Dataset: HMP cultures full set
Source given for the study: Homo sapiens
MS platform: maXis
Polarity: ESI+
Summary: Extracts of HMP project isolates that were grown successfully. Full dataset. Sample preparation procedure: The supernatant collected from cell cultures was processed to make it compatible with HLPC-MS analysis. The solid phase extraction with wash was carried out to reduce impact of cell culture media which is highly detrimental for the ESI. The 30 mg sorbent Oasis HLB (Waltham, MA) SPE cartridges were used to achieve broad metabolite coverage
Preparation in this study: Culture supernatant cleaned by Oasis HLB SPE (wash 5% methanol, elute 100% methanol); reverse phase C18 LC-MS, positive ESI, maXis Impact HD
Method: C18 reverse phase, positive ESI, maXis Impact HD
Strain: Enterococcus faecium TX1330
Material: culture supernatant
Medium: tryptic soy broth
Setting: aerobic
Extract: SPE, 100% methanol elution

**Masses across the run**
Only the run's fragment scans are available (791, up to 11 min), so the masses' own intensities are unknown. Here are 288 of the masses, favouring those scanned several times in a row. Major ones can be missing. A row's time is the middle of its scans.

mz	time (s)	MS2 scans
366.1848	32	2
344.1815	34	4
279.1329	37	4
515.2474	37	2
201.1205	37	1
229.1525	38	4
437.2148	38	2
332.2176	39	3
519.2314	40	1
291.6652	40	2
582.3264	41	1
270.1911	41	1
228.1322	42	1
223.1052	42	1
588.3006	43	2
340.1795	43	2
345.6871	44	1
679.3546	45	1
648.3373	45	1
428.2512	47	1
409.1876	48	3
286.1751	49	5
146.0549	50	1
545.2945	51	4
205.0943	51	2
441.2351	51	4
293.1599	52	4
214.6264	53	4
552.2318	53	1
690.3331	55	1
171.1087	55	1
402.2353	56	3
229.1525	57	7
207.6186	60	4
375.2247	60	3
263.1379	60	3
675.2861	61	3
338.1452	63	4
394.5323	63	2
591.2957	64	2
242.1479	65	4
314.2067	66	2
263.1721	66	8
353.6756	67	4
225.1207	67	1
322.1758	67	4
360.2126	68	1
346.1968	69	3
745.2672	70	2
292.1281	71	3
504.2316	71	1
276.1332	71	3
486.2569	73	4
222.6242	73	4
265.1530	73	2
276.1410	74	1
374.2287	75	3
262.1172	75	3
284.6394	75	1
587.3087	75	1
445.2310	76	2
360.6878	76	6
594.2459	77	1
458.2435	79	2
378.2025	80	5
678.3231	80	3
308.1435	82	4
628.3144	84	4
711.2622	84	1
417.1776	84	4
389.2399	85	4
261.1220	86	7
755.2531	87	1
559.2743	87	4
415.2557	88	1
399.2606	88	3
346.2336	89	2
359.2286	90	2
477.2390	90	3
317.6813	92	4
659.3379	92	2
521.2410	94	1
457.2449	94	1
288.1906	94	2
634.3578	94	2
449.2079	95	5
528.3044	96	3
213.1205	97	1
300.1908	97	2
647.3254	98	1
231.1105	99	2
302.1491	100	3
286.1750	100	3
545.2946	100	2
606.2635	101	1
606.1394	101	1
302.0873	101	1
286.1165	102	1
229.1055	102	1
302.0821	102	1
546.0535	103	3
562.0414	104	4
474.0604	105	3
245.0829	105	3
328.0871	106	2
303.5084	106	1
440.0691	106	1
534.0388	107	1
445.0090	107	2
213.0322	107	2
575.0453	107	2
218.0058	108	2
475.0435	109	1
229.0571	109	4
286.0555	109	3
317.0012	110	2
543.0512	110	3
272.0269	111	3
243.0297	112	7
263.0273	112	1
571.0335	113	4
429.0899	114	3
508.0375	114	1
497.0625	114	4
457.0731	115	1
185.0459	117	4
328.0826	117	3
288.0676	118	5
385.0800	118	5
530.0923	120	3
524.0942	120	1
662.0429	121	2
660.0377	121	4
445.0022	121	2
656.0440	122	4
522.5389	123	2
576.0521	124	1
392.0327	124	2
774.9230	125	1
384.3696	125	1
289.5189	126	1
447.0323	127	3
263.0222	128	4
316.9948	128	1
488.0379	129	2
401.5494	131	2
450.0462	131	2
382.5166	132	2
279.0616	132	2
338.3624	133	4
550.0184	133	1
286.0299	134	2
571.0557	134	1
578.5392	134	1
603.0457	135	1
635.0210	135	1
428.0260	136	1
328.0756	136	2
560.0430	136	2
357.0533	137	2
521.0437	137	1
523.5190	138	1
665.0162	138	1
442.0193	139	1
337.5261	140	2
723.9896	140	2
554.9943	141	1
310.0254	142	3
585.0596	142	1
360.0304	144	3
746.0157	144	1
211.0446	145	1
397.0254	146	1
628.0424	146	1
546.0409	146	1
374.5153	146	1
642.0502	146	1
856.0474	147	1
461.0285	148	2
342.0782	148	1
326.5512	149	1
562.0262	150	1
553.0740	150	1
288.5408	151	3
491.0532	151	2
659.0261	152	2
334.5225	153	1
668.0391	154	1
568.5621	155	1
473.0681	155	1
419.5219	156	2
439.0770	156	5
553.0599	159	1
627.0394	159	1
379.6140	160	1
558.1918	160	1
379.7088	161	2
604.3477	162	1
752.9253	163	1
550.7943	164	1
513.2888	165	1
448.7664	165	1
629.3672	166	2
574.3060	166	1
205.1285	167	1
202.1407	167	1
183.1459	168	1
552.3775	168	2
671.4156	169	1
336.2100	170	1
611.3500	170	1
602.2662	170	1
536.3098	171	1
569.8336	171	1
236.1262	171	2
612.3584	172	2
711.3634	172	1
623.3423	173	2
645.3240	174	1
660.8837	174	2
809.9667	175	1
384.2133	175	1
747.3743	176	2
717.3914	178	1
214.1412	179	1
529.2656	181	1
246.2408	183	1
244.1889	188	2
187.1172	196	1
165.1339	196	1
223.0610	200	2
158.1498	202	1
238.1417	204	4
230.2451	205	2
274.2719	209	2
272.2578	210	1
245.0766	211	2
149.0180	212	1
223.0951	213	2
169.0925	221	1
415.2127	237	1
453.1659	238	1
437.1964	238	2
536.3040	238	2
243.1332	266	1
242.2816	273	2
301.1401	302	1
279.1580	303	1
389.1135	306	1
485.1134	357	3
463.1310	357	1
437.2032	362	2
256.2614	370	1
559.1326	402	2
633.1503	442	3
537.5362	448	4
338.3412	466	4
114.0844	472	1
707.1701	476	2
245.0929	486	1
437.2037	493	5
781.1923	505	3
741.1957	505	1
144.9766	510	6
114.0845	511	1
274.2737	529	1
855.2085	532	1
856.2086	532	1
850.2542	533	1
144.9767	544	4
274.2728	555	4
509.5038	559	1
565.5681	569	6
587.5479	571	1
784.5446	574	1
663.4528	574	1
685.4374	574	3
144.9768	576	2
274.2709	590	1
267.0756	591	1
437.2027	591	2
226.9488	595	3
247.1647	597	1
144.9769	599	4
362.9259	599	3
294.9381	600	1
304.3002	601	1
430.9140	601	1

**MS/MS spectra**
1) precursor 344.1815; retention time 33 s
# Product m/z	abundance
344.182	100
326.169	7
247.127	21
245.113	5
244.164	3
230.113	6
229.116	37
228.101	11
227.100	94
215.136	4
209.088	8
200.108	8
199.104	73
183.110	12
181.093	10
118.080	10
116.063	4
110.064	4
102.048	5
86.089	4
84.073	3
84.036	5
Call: C15H26N3O6+; most likely C15H25N3O6 as [M+H]+. No structure assigned. (p = 0.96).
Candidates for C15H25N3O6 [M+H]+, with the chance of each:
  Pro-Glu-Val, CC(C)C(NC(=O)C(CCC(=O)O)NC(=O)C1CCCN1)C(=O)O (0.10)
  other (0.90)
Annotated peaks:
  227.100 C10H15N2O4+ (C5H11NO2 lost)
  229.116 C10H17N2O4+ (C5H9NO2 lost)
  230.113 C9H16N3O4+ (C6H10O2 lost)
  245.113 C10H17N2O5+ (C5H9NO lost)
  247.127 C10H19N2O5+ (C5H7NO lost)
  326.169 C15H24N3O5+ (H2O lost)
  344.182 C15H26N3O6+ precursor

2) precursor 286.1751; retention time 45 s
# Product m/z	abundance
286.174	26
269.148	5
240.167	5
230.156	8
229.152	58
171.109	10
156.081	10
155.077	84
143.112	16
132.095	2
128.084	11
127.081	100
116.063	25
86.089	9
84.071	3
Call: C13H24N3O4+; most likely C13H23N3O4 as [M+H]+. No structure assigned. Some main peaks are unassigned, so the spectrum may be mixed.

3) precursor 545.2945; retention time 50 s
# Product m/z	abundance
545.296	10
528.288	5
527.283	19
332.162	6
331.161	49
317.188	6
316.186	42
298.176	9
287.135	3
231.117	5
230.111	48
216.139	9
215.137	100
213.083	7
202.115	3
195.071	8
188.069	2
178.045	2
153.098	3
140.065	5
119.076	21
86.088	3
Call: C23H41N6O9+; most likely C23H40N6O9 as [M+H]+. No structure assigned. (p = 0.98). Likely class: Carboxylic acids and derivatives.
Candidates for C23H40N6O9 [M+H]+, with the chance of each:
  CC(C)C(NC(=O)C1CCCN1C(=O)C(NC(=O)C(CCC(N)=O)NC(=O)C(N)C(C)O)C(C)O)C(=O)O (in silico) (0.19)
  other (0.81)
Annotated peaks:
  195.071 C4H11N4O5+
  213.083 C4H13N4O6+
  230.111 C7H14N6O3+•
  298.176 C14H24N3O4+
  316.186 C14H26N3O5+
  331.161 C13H23N4O6+
  527.283 C23H39N6O8+ (H2O lost)
  545.296 C23H41N6O9+ precursor

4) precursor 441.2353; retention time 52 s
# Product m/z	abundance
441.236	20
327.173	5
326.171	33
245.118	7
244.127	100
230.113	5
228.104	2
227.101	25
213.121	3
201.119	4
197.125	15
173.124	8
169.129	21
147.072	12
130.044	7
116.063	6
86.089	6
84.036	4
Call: C20H33N4O7+; most likely C20H32N4O7 as [M+H]+. No structure assigned. (p = 0.94).
Candidates for C20H32N4O7 [M+H]+, with the chance of each:
  CC(C)C(NC(=O)C1CCCN1)C(=O)NC(CCC(=O)O)C(=O)N1CCCC1C(=O)O (in silico) (0.14)
  other (0.86)
Annotated peaks:
  197.125 C5H17N4O4+
  227.101 C10H15N2O4+
  230.113 C9H16N3O4+
  244.127 C10H18N3O4+ (C10H15NO3 lost)
  245.118 C15H17O3+ (C5H16N4O4 lost)
  326.171 C15H24N3O5+ (C5H9NO2 lost)
  441.236 C20H33N4O7+ precursor

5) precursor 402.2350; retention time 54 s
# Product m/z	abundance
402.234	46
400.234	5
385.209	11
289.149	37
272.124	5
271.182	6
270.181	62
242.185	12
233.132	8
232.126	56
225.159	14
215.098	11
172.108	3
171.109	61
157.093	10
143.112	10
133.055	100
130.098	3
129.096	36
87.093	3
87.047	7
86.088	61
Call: C17H32N5O6+; most likely C17H31N5O6 as [M+H]+. No structure assigned.

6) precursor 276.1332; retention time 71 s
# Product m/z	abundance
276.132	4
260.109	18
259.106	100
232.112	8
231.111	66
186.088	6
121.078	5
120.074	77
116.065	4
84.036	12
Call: C14H18N3O3+; most likely C14H17N3O3 as [M+H]+. No structure assigned. This scan alone may not settle the call. (p = 0.78).
Annotated peaks:
  186.088 C7H12N3O3+ (C7H6 lost)
  231.111 C13H15N2O2+ (CH3NO lost)
  259.106 C14H15N2O3+ (NH3 lost)
  276.132 C14H18N3O3+ precursor

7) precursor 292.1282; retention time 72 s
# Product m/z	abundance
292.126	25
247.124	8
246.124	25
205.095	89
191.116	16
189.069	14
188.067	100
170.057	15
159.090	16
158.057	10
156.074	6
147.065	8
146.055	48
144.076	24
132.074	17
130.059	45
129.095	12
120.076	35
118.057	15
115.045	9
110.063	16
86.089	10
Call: C14H18N3O4+; most likely C14H17N3O4 as [M+H]+. No structure assigned. (p = 0.84). Likely class: Carboxylic acids and derivatives.
Candidates, with the chance of each:
  NC(CO)C(=O)NC(Cc1c[nH]c2ccccc12)C(=O)O as [M+H]+ (0.38)
  2-(ethenoxycarbonylamino)-3-(1H-indol-3-yl)propanoic acid, C=COC(=O)NC(Cc1c[nH]c2ccccc12)C(=O)O as [M+NH4]+ (0.03)
  other (0.59)
Annotated peaks:
  120.076 C3H10N3O2+ (C11H8O2 lost)
  144.076 C5H10N3O2+ (C9H8O2 lost)
  146.055 C4H8N3O3+ (C10H10O lost)
  147.065 C6H11O4+ (C8H7N3 lost)
  170.057 C8H10O4+•
  188.067 C6H10N3O4+ (C8H8 lost)
  205.095 C11H13N2O2+ (C3H5NO2 lost)
  246.124 C13H16N3O2+ (CH2O2 lost)
  292.126 C14H18N3O4+ precursor

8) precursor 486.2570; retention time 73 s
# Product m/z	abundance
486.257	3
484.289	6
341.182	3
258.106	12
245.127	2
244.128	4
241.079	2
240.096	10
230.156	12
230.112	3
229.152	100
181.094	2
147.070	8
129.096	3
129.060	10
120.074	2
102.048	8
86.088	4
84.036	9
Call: C21H36N5O8+; most likely C21H35N5O8 as [M+H]+. No structure assigned. (p = 0.78).
Candidates for C21H35N5O8 [M+H]+, with the chance of each:
  CCC(C)C(NC(=O)C1CCCN1C(=O)C(CCC(N)=O)NC(=O)C(N)CCC(=O)O)C(=O)O (in silico) (0.06)
  CC(C)CC(NC(=O)C1CCCN1C(=O)C(CCC(N)=O)NC(=O)C(N)CCC(=O)O)C(=O)O (in silico) (0.05)
  other (0.89)
Annotated peaks:
  240.096 C10H14N3O4+
  244.128 C10H18N3O4+
  258.106 C10H16N3O5+
  486.257 C21H36N5O8+ precursor

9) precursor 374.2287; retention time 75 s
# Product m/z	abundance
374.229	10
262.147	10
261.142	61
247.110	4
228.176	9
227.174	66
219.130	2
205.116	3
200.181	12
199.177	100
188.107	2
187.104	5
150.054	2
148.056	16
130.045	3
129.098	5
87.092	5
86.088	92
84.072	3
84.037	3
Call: C17H32N3O6+; most likely C17H31N3O6 as [M+H]+. No structure assigned. Some main peaks are unassigned, so the spectrum may be mixed.

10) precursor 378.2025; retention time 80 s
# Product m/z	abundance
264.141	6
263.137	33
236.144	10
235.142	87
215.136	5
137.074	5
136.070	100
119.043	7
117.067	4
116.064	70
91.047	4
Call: C19H28N3O5+; most likely C19H27N3O5 as [M+H]+. No structure assigned. (p = 0.99).
Candidates for C19H27N3O5 [M+H]+, with the chance of each:
  Tyr-Val-Pro, CC(C)C(NC(=O)C(N)Cc1ccc(O)cc1)C(=O)N1CCCC1C(=O)O (0.15)
  Val-Tyr-Pro, CC(C)C(N)C(=O)NC(Cc1ccc(O)cc1)C(=O)N1CCCC1C(=O)O (0.07)
  other (0.78)
Annotated peaks:
  136.070 C3H10N3O3+
  235.142 C13H19N2O2+ (C6H9NO3 lost)
  263.137 C14H19N2O3+ (C5H9NO2 lost)

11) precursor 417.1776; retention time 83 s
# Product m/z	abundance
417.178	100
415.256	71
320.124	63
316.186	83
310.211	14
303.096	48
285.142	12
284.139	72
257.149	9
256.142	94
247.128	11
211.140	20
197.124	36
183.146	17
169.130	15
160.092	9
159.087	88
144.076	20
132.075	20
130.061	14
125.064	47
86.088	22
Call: [M+H]+ of C20H24N4O6; probably O=C(O)CC(NC(=O)C(Cc1c[nH]c2ccccc12)NC(=O)C1CCCN1)C(=O)O or a near isomer. (p = 0.76).
Annotated peaks:
  130.061 C4H8N3O2+
  144.076 C5H10N3O2+
  159.087 C5H11N4O2+
  197.124 C5H17N4O4+
  247.128 C10H19N2O5+ (C10H6N2O lost)
  256.142 C15H18N3O+ (C5H7NO5 lost)
  257.149 C12H21N2O4+ (C8H4N2O2 lost)
  284.139 C16H18N3O2+ (C4H7NO4 lost)
  303.096 C15H15N2O5+ (C5H10N2O lost)
  316.186 C17H24N4O2+•
  320.124 C15H18N3O5+ (C5H7NO lost)
  417.178 C20H25N4O6+ precursor

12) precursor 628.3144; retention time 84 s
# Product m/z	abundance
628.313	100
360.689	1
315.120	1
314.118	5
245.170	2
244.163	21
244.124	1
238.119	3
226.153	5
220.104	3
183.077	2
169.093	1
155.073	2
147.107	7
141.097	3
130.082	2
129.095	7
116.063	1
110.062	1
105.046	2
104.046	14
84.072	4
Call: C27H46N7O8S+; most likely C27H45N7O8S as [M+H]+. No structure assigned. (p = 0.88). Likely class: Polypeptides. This scan alone may not settle the call.
Candidates for C27H45N7O8S [M+H]+, with the chance of each:
  CSCCC(NC(=O)C(C)NC(=O)C1CCC(=O)N1)C(=O)NC(C)C(=O)N1CCCC1C(=O)NC(CCCCN)C(=O)O (in silico) (0.16)
  other (0.84)
Annotated peaks:
  155.073 C11H9N+•
  220.104 C6H14N5O4+
  238.119 C11H16N3O3+
  244.124 C5H18N5O6+
  245.170 C9H21N6O2+
  628.313 C27H46N7O8S+ precursor

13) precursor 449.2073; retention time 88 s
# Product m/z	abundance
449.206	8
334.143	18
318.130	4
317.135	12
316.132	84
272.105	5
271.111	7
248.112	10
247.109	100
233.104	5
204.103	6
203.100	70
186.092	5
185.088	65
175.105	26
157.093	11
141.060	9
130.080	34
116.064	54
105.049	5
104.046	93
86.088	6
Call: Tentatively CSCCC(NC(=O)C(NC(=O)C(N)C(C)O)C(C)O)C(=O)N1CCCC1C(=O)O or a related isomer (C18H32N4O7S, [M+H]+). (p = 0.58). Likely class: Carboxylic acids and derivatives.
Annotated peaks:
  247.109 C10H19N2O3S+
  271.111 C12H19N2O3S+ (C6H14N2O4 lost)
  272.105 C11H18N3O3S+ (C7H15NO4 lost)
  316.132 C13H22N3O4S+ (C5H11NO3 lost)
  334.143 C13H24N3O5S+ (C5H9NO2 lost)
  449.206 C18H33N4O7S+ precursor

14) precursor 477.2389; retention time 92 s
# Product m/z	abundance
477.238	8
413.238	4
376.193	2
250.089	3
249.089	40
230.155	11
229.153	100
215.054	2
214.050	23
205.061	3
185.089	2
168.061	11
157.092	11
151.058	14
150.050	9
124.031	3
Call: C20H37N4O7S+; most likely C20H36N4O7S as [M+H]+. No structure assigned. (p = 0.91). Likely class: Polypeptides.
Candidates for C20H36N4O7S [M+H]+, with the chance of each:
  CCC(C)C(NC(=O)C1CCCN1C(=O)C(CCS(C)=O)NC(=O)C(N)C(C)O)C(=O)O (in silico) (0.08)
  CC(C)CC(NC(=O)C1CCCN1C(=O)C(CCS(C)=O)NC(=O)C(N)C(C)O)C(=O)O (in silico) (0.03)
  other (0.89)
Annotated peaks:
  150.050 C3H8N3O4+
  151.058 C9H11S+
  168.061 C3H10N3O5+
  214.050 C12H8NO3+
  229.153 C11H21N2O3+
  477.238 C20H37N4O7S+ precursor

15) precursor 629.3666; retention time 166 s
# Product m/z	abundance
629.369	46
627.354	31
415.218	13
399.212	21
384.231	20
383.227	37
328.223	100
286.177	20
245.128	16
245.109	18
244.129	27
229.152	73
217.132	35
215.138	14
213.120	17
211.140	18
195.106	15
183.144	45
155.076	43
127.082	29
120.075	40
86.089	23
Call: Tentatively CCC(C)C(NC(=O)C1CCCN1C(=O)C(Cc1ccccc1)NC(=O)C1CCCN1C(=O)CN)C(=O)NC(C(=O)O)C(C)C or a related isomer (C32H48N6O7, [M+H]+). (p = 0.51). Likely class: Polypeptides. This scan alone may not settle the call.
Candidates for C32H48N6O7 [M+H]+, with the chance of each:
  CCC(C)C(NC(=O)C1CCCN1C(=O)C(Cc1ccccc1)NC(=O)C1CCCN1C(=O)CN)C(=O)NC(C(=O)O)C(C)C (0.34)
  CC(C)CC(NC(=O)C1CCCN1C(=O)C(Cc1ccccc1)NC(=O)C1CCCN1C(=O)CN)C(=O)NC(C(=O)O)C(C)C (in silico) (0.06)
  other (0.60)
Annotated peaks:
  211.140 C6H19N4O4+
  213.120 C5H17N4O5+
  215.138 C10H19N2O3+
  244.129 C10H18N3O4+
  245.109 C5H17N4O7+
  245.128 C14H17N2O2+
  328.223 C16H30N3O4+
  383.227 C18H31N4O5+
  415.218 C18H31N4O7+
  629.369 C32H49N6O7+ precursor

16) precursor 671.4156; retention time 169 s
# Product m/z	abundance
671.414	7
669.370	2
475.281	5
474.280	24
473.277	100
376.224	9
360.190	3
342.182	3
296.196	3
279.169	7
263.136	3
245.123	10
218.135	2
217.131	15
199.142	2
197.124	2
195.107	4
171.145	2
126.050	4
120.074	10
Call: Tentatively CC(C)CC(NC(=O)C(Cc1ccccc1)NC(=O)C1CCCN1C(=O)C1CCCN1C(=O)C(NC(=O)C(N)C(C)C)C(C)C)C(=O)O or a related isomer (C35H54N6O7, [M+H]+). (p = 0.58). Likely class: Polypeptides.
Annotated peaks:
  245.123 C9H17N4O4+
  279.169 C15H23N2O3+
  473.277 C25H37N4O5+ (C10H18N2O2 lost)
  671.414 C35H55N6O7+ precursor

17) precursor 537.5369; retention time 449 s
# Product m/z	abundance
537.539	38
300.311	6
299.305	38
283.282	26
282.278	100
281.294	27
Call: Tentatively N-[2-(hexadecanoylamino)ethyl]hexadecanamide, CCCCCCCCCCCCCCCC(=O)NCCNC(=O)CCCCCCCCCCCCCCC or a related isomer (C34H68N2O2, [M+H]+). (p = 0.68). Likely class: Fatty Acyls.
Annotated peaks:
  281.294 C18H37N2+
  282.278 C18H36NO+
  299.305 C18H39N2O+
  537.539 C34H69N2O2+ precursor

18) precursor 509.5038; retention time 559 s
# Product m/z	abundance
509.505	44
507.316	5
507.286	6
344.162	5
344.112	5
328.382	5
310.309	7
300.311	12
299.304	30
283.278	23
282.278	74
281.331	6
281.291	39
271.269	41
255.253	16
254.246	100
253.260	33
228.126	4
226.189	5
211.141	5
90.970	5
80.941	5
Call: Tentatively N-[2-(tetradecanoylamino)ethyl]hexadecanamide, CCCCCCCCCCCCCCCC(=O)NCCNC(=O)CCCCCCCCCCCCC or a related isomer (C32H64N2O2, [M+H]+). This scan alone may not settle the call. (p = 0.68).
Annotated peaks:
  254.246 C16H32NO+
  282.278 C18H36NO+
  299.304 C18H39N2O+
  310.309 C20H40NO+ (C12H25NO lost)
  509.505 C32H65N2O2+ precursor

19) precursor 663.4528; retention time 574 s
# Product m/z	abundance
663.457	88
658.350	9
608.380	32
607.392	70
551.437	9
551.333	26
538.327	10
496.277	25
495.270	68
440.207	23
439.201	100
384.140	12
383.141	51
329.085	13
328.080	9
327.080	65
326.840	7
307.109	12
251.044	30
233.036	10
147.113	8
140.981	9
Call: [M+H]+ of C42H63O4P, probably Tris(2,4-di-tert-butylphenyl)phosphate, CC(C)(C)c1ccc(OP(=O)(Oc2ccc(C(C)(C)C)cc2C(C)(C)C)Oc2ccc(C(C)(C)C)cc2C(C)(C)C)c(C(C)(C)C)c1.

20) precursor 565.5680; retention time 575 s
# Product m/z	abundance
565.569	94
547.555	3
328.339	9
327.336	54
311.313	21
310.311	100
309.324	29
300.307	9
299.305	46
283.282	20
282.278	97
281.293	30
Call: [M+H]+ of C36H72N2O2; probably N-[2-(hexadecanoylamino)ethyl]octadecanamide, CCCCCCCCCCCCCCCCCC(=O)NCCNC(=O)CCCCCCCCCCCCCCC or a near isomer. (p = 0.73). Likely class: Fatty Acyls.
Annotated peaks:
  281.293 C18H37N2+
  282.278 C18H36NO+
  299.305 C18H39N2O+
  309.324 C20H41N2+
  310.311 C20H40NO+
  327.336 C20H43N2O+
  565.569 C36H73N2O2+ precursor

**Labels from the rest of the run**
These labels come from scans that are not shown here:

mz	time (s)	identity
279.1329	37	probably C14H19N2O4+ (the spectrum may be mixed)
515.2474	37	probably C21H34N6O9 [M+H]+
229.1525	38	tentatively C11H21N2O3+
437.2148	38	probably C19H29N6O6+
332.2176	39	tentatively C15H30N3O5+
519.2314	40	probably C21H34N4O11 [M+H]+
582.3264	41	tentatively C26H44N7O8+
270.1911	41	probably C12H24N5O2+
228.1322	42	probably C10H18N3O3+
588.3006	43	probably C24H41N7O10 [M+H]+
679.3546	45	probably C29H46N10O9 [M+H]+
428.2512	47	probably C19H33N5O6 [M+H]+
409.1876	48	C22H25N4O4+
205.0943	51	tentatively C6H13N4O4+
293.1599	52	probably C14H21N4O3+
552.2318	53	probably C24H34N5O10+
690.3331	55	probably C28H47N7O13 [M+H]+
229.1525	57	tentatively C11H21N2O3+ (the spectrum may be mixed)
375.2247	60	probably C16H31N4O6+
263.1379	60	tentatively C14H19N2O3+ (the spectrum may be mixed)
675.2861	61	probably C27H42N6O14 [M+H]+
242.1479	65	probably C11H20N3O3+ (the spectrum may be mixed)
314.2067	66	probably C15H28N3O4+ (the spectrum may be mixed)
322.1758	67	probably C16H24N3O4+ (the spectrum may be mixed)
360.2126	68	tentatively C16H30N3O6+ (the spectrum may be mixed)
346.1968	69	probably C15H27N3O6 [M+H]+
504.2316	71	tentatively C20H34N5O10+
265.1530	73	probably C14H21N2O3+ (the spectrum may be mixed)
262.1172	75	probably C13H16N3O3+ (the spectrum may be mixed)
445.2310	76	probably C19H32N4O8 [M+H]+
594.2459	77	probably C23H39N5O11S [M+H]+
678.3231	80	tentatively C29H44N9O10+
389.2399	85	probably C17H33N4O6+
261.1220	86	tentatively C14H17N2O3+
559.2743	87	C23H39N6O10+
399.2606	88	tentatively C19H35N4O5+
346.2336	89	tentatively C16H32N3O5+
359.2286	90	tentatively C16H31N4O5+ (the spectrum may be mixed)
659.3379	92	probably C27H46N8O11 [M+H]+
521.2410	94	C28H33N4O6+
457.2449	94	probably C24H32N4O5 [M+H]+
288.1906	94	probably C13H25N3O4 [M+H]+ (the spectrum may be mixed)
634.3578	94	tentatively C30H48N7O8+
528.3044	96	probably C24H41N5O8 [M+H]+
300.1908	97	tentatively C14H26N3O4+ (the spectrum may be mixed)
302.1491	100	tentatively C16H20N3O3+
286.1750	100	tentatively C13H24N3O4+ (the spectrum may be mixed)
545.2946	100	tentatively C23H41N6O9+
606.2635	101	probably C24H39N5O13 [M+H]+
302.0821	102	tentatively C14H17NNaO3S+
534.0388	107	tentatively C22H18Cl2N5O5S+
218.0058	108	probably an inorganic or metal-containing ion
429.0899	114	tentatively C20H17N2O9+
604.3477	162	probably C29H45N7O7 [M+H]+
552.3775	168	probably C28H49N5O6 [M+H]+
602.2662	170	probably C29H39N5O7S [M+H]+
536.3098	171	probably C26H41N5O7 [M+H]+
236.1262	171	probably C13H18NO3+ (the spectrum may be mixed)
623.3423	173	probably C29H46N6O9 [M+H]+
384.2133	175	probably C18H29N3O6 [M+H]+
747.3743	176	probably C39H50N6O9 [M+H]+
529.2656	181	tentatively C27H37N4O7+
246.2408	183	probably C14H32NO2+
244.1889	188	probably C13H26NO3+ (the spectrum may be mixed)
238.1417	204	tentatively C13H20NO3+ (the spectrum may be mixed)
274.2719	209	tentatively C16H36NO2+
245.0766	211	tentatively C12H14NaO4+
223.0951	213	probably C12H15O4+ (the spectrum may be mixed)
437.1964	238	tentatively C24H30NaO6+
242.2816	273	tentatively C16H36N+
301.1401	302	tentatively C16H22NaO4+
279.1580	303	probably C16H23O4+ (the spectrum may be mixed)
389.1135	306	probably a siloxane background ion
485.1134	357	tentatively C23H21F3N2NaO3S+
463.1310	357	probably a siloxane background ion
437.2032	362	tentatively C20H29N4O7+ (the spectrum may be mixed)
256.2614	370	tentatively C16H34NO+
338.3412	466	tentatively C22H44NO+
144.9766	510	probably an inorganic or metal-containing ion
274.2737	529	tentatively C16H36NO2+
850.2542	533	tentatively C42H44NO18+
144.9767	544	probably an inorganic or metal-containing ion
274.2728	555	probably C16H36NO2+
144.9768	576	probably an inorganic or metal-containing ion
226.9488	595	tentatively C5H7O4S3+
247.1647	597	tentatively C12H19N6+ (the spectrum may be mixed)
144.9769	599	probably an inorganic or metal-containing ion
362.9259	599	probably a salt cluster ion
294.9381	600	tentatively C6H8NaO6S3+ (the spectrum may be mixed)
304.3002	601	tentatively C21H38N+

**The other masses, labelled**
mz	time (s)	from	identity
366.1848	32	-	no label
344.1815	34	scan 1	probably C15H25N3O6 [M+H]+
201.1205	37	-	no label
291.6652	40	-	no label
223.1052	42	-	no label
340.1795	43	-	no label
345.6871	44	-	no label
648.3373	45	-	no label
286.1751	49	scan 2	probably C13H23N3O4 [M+H]+ (the spectrum may be mixed)
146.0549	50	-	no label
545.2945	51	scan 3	probably C23H40N6O9 [M+H]+
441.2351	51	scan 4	probably C20H32N4O7 [M+H]+
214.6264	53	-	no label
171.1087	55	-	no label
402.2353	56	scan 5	probably C17H31N5O6 [M+H]+
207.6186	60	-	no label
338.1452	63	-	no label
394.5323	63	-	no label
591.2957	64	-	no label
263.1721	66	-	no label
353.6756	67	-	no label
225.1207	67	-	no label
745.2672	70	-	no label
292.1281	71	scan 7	probably C14H17N3O4 [M+H]+
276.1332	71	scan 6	probably C14H17N3O3 [M+H]+
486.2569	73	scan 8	probably C21H35N5O8 [M+H]+
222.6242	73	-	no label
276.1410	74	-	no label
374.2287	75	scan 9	probably C17H31N3O6 [M+H]+ (the spectrum may be mixed)
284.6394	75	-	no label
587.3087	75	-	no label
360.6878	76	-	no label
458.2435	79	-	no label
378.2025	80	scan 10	probably C19H27N3O5 [M+H]+
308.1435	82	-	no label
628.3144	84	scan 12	probably C27H45N7O8S [M+H]+
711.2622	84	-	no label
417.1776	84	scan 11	likely O=C(O)CC(NC(=O)C(Cc1c[nH]c2ccccc12)NC(=O)C1CCCN1)C(=O)O or an isomer, C20H24N4O6 [M+H]+
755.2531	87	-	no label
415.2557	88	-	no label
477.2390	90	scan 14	probably C20H36N4O7S [M+H]+
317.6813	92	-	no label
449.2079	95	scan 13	tentatively CSCCC(NC(=O)C(NC(=O)C(N)C(C)O)C(C)O)C(=O)N1CCCC1C(=O)O or an isomer, C18H32N4O7S [M+H]+
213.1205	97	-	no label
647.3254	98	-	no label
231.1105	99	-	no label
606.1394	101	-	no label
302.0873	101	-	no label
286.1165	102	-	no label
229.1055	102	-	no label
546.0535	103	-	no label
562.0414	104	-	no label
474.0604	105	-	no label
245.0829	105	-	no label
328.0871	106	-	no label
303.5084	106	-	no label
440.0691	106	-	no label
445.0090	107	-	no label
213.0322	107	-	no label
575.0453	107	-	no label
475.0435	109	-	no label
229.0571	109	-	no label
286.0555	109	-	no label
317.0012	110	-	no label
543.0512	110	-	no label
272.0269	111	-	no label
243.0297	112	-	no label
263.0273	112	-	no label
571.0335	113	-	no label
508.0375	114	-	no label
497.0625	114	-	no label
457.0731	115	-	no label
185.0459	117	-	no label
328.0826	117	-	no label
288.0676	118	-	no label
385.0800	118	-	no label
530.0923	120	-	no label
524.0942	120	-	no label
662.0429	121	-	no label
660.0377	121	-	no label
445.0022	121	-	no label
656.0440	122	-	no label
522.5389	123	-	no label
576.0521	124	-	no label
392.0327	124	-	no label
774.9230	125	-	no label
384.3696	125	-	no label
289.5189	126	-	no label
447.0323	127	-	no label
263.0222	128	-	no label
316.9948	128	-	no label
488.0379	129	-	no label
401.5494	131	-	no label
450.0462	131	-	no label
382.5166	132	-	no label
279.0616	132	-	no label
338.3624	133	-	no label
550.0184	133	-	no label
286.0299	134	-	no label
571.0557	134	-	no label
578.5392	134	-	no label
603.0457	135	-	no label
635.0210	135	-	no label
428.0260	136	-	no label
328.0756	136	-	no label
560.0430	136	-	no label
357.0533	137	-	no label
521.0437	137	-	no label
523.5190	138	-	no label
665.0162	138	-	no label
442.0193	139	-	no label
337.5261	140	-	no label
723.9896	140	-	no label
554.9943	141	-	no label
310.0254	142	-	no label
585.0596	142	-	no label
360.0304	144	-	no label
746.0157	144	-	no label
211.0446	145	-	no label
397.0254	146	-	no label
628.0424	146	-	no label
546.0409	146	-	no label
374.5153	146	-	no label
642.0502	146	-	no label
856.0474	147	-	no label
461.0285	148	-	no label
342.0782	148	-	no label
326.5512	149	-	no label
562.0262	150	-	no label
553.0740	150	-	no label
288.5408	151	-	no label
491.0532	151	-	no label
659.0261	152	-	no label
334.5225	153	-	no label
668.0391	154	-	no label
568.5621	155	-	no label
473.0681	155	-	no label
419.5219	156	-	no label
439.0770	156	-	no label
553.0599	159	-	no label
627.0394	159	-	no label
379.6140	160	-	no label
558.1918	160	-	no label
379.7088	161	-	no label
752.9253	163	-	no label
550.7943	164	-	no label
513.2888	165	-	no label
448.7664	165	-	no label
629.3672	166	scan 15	tentatively CCC(C)C(NC(=O)C1CCCN1C(=O)C(Cc1ccccc1)NC(=O)C1CCCN1C(=O)CN)C(=O)NC(C(=O)O)C(C)C or an isomer, C32H48N6O7 [M+H]+
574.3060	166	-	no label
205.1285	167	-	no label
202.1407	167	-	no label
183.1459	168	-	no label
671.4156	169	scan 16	tentatively CC(C)CC(NC(=O)C(Cc1ccccc1)NC(=O)C1CCCN1C(=O)C1CCCN1C(=O)C(NC(=O)C(N)C(C)C)C(C)C)C(=O)O or an isomer, C35H54N6O7 [M+H]+
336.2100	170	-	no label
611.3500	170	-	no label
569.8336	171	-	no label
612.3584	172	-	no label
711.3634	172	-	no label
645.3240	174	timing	probably [M+Na]+ of the molecule that gives 623.3423 (C29H46N6O9)
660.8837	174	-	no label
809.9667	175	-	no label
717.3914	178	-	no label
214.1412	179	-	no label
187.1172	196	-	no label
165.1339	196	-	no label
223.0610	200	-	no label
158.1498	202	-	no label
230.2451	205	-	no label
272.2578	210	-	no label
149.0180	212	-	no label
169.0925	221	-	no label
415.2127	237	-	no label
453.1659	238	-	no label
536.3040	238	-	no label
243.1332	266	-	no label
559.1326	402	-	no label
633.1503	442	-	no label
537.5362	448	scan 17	tentatively N-[2-(hexadecanoylamino)ethyl]hexadecanamide or an isomer, C34H68N2O2 [M+H]+, usually a lab contaminant
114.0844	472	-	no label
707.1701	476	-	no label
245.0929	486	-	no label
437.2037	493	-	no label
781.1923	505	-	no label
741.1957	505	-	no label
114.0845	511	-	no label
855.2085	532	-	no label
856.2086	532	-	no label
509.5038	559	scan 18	tentatively N-[2-(tetradecanoylamino)ethyl]hexadecanamide or an isomer, C32H64N2O2 [M+H]+, usually a lab contaminant
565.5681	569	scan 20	likely N-[2-(hexadecanoylamino)ethyl]octadecanamide or an isomer, C36H72N2O2 [M+H]+, usually a lab contaminant
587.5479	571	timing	probably [M+Na]+ of the molecule that gives 565.5681 (likely N-[2-(hexadecanoylamino)ethyl]octadecanamide or an isomer), usually a lab contaminant
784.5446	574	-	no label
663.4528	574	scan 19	likely Tris(2,4-di-tert-butylphenyl)phosphate, C42H63O4P [M+H]+, usually a lab contaminant
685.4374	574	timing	probably [M+Na]+ of the molecule that gives 663.4528 (likely Tris(2,4-di-tert-butylphenyl)phosphate), usually a lab contaminant
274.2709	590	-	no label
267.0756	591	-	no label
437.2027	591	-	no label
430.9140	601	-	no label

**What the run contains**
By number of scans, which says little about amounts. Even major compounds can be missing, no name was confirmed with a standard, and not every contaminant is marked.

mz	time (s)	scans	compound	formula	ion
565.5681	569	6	likely N-[2-(hexadecanoylamino)ethyl]octadecanamide or an isomer, usually a lab contaminant	C36H72N2O2	[M+H]+
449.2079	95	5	tentatively CSCCC(NC(=O)C(NC(=O)C(N)C(C)O)C(C)O)C(=O)N1CCCC1C(=O)O or an isomer	C18H32N4O7S	[M+H]+
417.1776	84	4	likely O=C(O)CC(NC(=O)C(Cc1c[nH]c2ccccc12)NC(=O)C1CCCN1)C(=O)O or an isomer	C20H24N4O6	[M+H]+
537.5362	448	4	tentatively N-[2-(hexadecanoylamino)ethyl]hexadecanamide or an isomer, usually a lab contaminant	C34H68N2O2	[M+H]+
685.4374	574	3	likely Tris(2,4-di-tert-butylphenyl)phosphate, usually a lab contaminant	C42H63O4P	probably [M+Na]+
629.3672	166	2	tentatively CCC(C)C(NC(=O)C1CCCN1C(=O)C(Cc1ccccc1)NC(=O)C1CCCN1C(=O)CN)C(=O)NC(C(=O)O)C(C)C or an isomer	C32H48N6O7	[M+H]+
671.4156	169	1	tentatively CC(C)CC(NC(=O)C(Cc1ccccc1)NC(=O)C1CCCN1C(=O)C1CCCN1C(=O)C(NC(=O)C(N)C(C)C)C(C)C)C(=O)O or an isomer	C35H54N6O7	[M+H]+
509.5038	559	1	tentatively N-[2-(tetradecanoylamino)ethyl]hexadecanamide or an isomer, usually a lab contaminant	C32H64N2O2	[M+H]+